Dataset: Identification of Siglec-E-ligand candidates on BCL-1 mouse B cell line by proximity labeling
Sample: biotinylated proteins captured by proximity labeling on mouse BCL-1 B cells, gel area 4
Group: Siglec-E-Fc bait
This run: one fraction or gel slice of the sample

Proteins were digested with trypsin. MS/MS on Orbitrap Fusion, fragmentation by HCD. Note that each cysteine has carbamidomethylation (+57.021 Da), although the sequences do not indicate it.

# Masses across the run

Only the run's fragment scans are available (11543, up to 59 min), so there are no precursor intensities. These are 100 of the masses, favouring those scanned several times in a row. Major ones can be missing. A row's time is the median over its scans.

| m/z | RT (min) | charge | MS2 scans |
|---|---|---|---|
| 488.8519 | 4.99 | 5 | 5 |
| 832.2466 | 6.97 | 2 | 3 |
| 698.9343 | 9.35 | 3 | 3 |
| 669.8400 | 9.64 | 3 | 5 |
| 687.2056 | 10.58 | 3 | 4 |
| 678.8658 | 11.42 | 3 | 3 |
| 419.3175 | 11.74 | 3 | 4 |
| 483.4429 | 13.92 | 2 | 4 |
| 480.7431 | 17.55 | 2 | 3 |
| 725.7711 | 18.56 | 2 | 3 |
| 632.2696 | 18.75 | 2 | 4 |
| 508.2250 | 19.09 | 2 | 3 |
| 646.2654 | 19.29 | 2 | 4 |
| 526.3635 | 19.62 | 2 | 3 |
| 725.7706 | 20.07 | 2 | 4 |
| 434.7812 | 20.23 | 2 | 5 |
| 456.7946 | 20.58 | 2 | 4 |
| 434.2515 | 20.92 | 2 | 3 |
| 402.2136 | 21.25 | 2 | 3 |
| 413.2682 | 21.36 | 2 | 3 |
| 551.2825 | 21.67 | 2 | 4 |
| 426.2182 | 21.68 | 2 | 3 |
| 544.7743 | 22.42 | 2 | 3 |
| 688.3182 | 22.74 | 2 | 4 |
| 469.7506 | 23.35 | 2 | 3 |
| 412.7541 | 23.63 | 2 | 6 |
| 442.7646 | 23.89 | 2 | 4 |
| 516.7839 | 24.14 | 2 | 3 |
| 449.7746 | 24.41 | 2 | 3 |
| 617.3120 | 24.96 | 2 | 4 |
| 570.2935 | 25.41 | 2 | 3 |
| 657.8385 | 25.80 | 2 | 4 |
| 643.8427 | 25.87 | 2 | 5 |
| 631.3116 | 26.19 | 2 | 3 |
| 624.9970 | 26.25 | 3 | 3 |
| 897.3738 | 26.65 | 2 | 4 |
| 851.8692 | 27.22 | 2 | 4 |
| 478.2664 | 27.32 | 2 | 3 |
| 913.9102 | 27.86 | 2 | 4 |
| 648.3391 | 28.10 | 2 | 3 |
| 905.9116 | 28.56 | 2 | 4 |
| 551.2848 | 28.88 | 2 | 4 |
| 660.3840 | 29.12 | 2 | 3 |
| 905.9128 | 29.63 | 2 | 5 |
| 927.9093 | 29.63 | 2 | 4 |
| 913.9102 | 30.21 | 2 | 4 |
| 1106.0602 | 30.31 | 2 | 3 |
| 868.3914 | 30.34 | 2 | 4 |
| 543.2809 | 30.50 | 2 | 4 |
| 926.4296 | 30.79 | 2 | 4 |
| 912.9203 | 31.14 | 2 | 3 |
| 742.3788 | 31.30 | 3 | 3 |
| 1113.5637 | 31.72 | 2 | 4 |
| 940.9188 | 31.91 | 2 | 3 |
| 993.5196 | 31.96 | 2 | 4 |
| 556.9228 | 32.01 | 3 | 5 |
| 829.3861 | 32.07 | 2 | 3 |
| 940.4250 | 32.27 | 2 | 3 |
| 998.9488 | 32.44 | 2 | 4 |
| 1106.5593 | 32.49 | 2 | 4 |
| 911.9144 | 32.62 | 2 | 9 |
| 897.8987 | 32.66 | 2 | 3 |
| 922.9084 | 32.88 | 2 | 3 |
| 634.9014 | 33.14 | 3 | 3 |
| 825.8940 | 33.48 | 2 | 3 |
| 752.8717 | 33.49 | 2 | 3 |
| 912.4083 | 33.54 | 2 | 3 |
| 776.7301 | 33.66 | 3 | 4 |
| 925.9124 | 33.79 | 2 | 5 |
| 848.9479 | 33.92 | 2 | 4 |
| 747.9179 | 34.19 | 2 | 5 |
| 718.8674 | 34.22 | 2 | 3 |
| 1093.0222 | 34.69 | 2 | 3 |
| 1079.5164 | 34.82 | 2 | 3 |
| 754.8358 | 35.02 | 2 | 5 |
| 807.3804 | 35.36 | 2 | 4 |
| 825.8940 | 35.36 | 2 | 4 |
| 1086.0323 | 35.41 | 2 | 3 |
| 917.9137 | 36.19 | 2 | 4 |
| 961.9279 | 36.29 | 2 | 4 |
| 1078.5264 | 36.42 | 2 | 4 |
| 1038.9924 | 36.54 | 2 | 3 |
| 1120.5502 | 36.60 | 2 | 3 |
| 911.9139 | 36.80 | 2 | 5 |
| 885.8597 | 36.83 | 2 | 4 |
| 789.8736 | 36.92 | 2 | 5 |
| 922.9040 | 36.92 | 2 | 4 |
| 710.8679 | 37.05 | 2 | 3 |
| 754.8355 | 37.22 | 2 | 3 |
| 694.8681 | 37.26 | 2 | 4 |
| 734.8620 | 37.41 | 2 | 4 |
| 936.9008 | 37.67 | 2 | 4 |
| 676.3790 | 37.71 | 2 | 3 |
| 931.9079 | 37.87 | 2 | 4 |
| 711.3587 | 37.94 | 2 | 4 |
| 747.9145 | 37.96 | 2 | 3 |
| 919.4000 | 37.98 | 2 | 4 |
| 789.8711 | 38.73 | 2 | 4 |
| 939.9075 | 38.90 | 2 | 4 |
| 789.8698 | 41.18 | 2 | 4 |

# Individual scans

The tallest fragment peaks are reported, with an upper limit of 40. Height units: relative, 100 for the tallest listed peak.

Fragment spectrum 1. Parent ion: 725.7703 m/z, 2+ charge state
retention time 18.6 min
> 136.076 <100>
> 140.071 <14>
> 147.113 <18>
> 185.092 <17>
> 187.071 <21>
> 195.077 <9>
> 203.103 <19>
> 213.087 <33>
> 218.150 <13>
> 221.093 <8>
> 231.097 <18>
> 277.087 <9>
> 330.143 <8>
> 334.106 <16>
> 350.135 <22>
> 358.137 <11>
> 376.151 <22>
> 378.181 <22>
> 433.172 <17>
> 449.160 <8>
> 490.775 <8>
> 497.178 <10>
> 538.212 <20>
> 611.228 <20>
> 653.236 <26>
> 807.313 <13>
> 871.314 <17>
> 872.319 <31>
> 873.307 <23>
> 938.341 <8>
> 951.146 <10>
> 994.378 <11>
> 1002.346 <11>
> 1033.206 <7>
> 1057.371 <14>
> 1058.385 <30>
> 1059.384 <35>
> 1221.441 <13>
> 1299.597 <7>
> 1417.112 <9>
Assigned peaks: 147.11 y1+ +K; 218.15 y2+ +A; 378.18 y3+ +C; 538.21 y4+ +C; 653.24 y5+ +D; 871.31 y7+ +M[+15.9949]A; 1057.37 y9+ +GE; 231.10 b2+ +ET; 807.31 y7-CH4SO+; 213.09 b2-H2O+; 376.15 b3-H2O+; 433.17 b4-H2O+; 203.10 a2+; 187.07 internal-GE; 221.09 internal-YG; 277.09 internal-EM[+15.9949]; 334.11 internal-GEM[+15.9949]; 350.14 internal-YGE; 136.08 immonium Y
Candidate sequences:
1. ETYGEM[+15.9949]ADCCAK - very strong

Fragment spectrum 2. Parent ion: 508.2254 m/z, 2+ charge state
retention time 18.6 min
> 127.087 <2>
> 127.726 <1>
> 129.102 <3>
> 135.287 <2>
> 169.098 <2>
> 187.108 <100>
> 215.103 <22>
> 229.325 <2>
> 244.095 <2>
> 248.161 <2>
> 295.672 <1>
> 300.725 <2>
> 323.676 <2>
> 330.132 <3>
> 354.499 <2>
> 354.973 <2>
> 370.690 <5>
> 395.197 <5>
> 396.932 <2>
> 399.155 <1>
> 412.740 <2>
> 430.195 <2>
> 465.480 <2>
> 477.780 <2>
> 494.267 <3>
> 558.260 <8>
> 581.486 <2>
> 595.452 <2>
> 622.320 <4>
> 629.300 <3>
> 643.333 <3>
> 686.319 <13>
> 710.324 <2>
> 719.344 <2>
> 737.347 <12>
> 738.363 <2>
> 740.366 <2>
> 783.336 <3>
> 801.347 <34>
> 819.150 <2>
Assigned peaks: 248.16 y2+ +TK; 395.20 y3+ +M[+15.9949]; 558.26 y4+ +Y; 629.30 y5+ +A; 686.32 y6+ +G; 801.35 y7+ +D; 215.10 b2+ +DV; 330.13 b3+ +D; 129.10 y1-H2O+; 622.32 y6-CH4SO+; 737.35 y7-CH4SO+; 783.34 y7-H2O+; 187.11 a2+; 244.10 internal-DGA
Candidate sequences:
1. DVDGAYM[+15.9949]TK - very strong

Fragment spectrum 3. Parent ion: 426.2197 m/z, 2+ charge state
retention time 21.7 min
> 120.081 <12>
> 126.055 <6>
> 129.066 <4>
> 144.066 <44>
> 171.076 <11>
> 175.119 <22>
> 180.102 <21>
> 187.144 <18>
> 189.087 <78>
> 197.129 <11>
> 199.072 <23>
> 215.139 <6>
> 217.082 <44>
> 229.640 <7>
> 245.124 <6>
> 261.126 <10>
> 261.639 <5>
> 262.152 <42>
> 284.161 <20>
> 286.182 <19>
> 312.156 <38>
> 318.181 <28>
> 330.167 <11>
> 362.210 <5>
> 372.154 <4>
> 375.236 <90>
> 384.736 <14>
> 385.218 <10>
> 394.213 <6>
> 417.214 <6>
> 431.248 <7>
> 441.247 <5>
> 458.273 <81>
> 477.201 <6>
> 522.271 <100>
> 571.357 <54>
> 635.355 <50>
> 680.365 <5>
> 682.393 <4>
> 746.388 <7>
Assigned peaks: 175.12 y1+ +R; 262.15 y2+ +S; 375.24 y3+ +I; 522.27 y4+ +M[+15.9949]; 261.64 y4++; 635.36 y5+ +L; 318.18 y5++; 217.08 b2+ +DT; 330.17 b3+ +L; 477.20 b4+ +M[+15.9949]; 245.12 y2-NH3+; 458.27 y4-CH4SO+; 229.64 y4-CH4SO++; 571.36 y5-CH4SO+; 286.18 y5-CH4SO++; 199.07 b2-H2O+; 312.16 b3-H2O+; 189.09 a2+; 417.21 precursor-H2O++; 187.14 internal-TL-CO; 197.13 internal-TL-H2O; 215.14 internal-TL; 261.13 internal-LM[+15.9949]
Candidate sequences:
1. DTLM[+15.9949]ISR - very strong

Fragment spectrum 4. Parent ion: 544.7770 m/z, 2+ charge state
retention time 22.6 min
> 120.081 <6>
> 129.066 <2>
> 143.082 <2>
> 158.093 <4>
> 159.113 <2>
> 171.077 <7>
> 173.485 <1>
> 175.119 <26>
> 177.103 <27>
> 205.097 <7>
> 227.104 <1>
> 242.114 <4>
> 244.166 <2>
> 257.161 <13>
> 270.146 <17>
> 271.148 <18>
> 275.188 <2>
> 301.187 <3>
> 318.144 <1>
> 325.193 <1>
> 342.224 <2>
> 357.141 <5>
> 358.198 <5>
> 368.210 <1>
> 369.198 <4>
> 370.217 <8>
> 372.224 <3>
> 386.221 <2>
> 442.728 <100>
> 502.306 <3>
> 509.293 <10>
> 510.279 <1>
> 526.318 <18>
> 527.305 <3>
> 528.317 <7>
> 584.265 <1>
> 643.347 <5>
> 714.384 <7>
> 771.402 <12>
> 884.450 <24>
Assigned peaks: 244.17 y2+ +PK; 301.19 y3+ +G; 372.22 y4+ +A; 528.32 y6+ +GV; 643.35 y7+ +D; 714.38 y8+ +A; 771.40 y9+ +G; 884.45 y10+ +P[+15.9949]; 442.73 y10++; 205.10 b2+ +GF; 318.14 b3+ +P[+15.9949]; 177.10 a2+; 129.07 internal-GA; 143.08 internal-P[+15.9949]G-CO; 171.08 internal-P[+15.9949]G; 242.11 internal-P[+15.9949]GA; 357.14 internal-P[+15.9949]GAD; 120.08 immonium F
Candidate sequences:
1. GFP[+15.9949]GADGVAGPK - strong

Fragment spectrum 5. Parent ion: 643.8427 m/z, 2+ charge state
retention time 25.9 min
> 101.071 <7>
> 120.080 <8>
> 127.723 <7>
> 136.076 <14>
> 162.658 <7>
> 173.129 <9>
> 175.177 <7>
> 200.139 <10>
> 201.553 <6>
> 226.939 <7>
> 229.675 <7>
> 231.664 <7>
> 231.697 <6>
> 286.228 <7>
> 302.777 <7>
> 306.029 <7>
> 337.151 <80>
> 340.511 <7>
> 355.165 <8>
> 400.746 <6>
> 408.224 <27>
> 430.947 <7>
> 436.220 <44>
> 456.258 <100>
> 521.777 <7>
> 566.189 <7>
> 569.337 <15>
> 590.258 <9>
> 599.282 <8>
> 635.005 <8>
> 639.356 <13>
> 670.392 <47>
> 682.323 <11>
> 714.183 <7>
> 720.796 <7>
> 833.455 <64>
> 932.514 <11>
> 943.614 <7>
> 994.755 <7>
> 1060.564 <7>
Assigned peaks: 456.26 y4+; 569.34 y5+ +L; 670.39 y6+ +T; 833.46 y7+ +Y; 932.51 y8+ +V; 1060.56 y9+ +Q; 355.17 b3+ +EPQ; 408.22 y7-H2O++; 521.78 y9-H2O++; 337.15 b3-H2O+; 436.22 b4-H2O+; 599.28 b5-H2O+; 101.07 immonium Q; 136.08 immonium Y
Candidate sequences:
1. EPQVYTLPPSR - very strong

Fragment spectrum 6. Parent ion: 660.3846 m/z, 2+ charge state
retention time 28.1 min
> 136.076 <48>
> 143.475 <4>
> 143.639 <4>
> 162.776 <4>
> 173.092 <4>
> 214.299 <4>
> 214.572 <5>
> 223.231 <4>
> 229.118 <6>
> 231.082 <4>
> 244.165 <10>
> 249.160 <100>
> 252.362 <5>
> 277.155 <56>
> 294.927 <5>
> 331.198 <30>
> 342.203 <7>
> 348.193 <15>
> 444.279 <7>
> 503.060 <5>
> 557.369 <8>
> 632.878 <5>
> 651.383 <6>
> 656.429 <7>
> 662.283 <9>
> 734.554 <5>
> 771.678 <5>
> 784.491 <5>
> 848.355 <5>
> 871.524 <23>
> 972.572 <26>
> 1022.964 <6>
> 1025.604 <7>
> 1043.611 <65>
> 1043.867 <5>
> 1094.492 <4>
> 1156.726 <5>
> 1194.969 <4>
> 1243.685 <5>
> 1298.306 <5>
Assigned peaks: 244.17 y2+ +PK; 331.20 y3+ +S; 444.28 y4+ +L; 557.37 y5+ +L; 656.43 y6+ +V; 784.49 y7+ +Q; 871.52 y8+ +S; 972.57 y9+ +T; 1043.61 y10+ +A; 277.16 b2+ +YL; 348.19 b3+ +A; 1025.60 y10-H2O+; 249.16 a2+; 651.38 precursor-H2O++; 173.09 internal-AT; 136.08 immonium Y
Candidate sequences:
1. YLATSQVLLSPK - very strong

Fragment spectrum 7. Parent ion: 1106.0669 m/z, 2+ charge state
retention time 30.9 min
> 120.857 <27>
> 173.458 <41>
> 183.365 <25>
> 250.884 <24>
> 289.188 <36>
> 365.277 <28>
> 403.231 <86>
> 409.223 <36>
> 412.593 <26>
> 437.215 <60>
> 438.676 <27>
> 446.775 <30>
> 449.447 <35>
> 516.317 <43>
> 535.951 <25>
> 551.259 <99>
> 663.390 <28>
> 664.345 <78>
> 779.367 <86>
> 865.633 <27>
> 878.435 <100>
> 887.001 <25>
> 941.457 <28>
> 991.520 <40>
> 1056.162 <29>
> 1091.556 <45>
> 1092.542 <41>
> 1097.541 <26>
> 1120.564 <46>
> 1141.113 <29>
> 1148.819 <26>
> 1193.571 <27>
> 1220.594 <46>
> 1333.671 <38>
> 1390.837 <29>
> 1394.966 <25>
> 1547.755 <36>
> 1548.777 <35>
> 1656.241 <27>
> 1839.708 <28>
Assigned peaks: 289.19 y3+ +AAK; 403.23 y4+ +N; 516.32 y5+ +I; 663.39 y6+ +F; 1091.56 y10+; 1220.59 y11+ +E; 1333.67 y12+ +L; 1547.76 y14+ +DV; 437.22 b4+; 551.26 b5+ +N; 664.35 b6+ +I; 779.37 b7+ +D; 878.44 b8+ +V; 991.52 b9+ +L; 1120.56 b10+ +E; 409.22 a4+; 1097.54 precursor-NH3++
Candidate sequences:
1. LGEHNIDVLEGNEQFINAAK - very strong

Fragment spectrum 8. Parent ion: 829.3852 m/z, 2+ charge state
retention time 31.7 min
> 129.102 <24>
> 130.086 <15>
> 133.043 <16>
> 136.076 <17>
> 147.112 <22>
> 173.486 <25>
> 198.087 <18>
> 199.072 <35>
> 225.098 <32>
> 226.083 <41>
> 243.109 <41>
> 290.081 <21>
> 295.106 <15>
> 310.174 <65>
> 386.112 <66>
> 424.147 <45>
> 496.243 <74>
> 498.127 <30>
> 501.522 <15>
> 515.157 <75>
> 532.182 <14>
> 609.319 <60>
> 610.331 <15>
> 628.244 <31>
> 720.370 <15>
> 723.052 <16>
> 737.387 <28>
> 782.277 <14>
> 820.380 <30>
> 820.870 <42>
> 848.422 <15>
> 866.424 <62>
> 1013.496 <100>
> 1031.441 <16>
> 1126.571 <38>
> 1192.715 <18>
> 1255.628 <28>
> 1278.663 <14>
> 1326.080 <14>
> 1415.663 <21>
Assigned peaks: 147.11 y1+ +K; 310.17 y2+ +Y; 496.24 y4+ +GE; 609.32 y5+ +L; 737.39 y6+ +Q; 866.42 y7+ +E; 1013.50 y8+ +F; 1126.57 y9+ +L; 1255.63 y10+ +E; 1415.66 y11+ +C; 243.11 b2+ +QN; 532.18 b4+ +CE; 129.10 y1-H2O+; 130.09 y1-NH3+; 720.37 y6-NH3+; 848.42 y7-H2O+; 225.10 b2-H2O+; 226.08 b2-NH3+; 386.11 b3-NH3+; 515.16 b4-NH3+; 628.24 b5-NH3+; 1031.44 b8-H2O+; 820.38 precursor-H2O++; 820.87 precursor-NH3++; 290.08 internal-CE; 133.04 immonium C(cam); 136.08 immonium Y
Candidate sequences:
1. QNCELFEQLGEYK - very strong

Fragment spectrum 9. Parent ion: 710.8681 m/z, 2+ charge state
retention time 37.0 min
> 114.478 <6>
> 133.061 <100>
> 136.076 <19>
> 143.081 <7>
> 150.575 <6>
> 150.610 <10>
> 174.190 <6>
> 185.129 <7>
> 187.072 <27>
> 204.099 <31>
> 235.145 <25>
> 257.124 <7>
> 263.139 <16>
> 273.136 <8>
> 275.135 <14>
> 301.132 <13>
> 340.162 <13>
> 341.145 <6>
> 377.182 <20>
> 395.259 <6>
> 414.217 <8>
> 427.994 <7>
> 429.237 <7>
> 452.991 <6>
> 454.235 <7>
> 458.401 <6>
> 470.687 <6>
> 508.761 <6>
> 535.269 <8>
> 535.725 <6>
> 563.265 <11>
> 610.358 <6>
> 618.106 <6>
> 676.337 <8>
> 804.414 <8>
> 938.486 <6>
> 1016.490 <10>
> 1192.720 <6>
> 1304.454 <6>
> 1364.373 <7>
Assigned peaks: 133.06 y1+ +N; 204.10 y2+ +A; 275.14 y3+ +A; 263.14 b2+ +YV; 377.18 b3+ +N; 563.27 b4+ +W; 676.34 b5+ +I; 804.41 b6+ +Q; 187.07 y2-NH3+; 257.12 y3-H2O+; 1016.49 b8-NH3+; 235.15 a2+; 535.27 a4+; 143.08 internal-AA; 185.13 internal-IA; 273.14 internal-NW-CO; 301.13 internal-NW; 414.22 internal-NWI; 136.08 immonium Y
Candidate sequences:
1. YVNWIQQTIAAN - very strong

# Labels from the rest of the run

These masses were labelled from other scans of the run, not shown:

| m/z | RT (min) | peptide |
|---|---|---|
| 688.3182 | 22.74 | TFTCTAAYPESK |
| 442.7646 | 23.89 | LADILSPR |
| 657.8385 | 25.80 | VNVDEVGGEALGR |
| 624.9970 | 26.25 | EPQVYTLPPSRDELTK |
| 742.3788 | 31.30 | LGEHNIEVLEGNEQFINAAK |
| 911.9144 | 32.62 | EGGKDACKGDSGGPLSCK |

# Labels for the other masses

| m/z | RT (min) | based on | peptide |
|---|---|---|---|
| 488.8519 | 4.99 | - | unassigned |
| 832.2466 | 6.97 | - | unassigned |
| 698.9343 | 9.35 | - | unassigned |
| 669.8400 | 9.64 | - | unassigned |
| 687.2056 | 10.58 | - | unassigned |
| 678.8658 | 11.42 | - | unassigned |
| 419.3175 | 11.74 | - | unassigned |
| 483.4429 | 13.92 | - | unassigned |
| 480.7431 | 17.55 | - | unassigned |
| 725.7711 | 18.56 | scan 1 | ETYGEM[+15.9949]ADCCAK |
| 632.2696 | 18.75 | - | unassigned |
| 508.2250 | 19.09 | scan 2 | DVDGAYM[+15.9949]TK |
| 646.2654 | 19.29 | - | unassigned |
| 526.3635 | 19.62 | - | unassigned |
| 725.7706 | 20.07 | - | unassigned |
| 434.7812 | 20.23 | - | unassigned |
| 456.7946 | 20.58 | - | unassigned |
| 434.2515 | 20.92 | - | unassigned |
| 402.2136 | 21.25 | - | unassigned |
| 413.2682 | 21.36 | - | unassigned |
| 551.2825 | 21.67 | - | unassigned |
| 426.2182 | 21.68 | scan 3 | DTLM[+15.9949]ISR |
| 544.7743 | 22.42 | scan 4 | GFP[+15.9949]GADGVAGPK |
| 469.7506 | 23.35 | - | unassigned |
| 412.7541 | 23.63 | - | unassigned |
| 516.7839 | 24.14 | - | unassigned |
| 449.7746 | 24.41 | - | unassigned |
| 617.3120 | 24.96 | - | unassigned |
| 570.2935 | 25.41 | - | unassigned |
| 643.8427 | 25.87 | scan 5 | EPQVYTLPPSR |
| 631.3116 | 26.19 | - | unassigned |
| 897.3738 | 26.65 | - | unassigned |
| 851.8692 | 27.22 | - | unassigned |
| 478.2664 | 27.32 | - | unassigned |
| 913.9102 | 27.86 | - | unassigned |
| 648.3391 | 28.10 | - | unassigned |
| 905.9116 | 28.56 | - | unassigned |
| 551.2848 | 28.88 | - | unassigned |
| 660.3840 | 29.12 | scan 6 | YLATSQVLLSPK |
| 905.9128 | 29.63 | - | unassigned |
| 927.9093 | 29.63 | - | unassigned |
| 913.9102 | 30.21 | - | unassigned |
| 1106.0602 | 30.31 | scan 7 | LGEHNIDVLEGNEQFINAAK |
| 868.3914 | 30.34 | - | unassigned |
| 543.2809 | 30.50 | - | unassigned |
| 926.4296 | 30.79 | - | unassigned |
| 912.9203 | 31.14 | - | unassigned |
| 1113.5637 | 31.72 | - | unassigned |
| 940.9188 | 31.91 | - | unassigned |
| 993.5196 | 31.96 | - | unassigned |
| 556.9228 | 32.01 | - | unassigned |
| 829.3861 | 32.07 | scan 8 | QNCELFEQLGEYK |
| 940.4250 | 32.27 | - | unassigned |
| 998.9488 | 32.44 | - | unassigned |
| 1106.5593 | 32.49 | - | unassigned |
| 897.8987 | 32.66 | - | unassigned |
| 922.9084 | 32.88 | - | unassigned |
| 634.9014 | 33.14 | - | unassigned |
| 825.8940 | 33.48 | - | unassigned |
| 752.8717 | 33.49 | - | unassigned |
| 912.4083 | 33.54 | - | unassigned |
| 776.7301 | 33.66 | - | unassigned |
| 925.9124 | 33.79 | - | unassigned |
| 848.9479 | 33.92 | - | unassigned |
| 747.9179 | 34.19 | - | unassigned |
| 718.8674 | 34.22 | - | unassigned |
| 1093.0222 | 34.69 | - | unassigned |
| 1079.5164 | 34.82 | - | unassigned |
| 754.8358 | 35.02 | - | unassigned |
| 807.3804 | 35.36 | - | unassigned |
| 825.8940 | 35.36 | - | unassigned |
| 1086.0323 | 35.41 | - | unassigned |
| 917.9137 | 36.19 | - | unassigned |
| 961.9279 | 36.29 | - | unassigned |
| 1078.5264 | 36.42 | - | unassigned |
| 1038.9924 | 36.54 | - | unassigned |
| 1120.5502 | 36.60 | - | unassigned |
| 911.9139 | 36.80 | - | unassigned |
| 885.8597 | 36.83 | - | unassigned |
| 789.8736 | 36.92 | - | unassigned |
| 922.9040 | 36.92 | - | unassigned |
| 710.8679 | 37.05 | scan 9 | YVNWIQQTIAAN |
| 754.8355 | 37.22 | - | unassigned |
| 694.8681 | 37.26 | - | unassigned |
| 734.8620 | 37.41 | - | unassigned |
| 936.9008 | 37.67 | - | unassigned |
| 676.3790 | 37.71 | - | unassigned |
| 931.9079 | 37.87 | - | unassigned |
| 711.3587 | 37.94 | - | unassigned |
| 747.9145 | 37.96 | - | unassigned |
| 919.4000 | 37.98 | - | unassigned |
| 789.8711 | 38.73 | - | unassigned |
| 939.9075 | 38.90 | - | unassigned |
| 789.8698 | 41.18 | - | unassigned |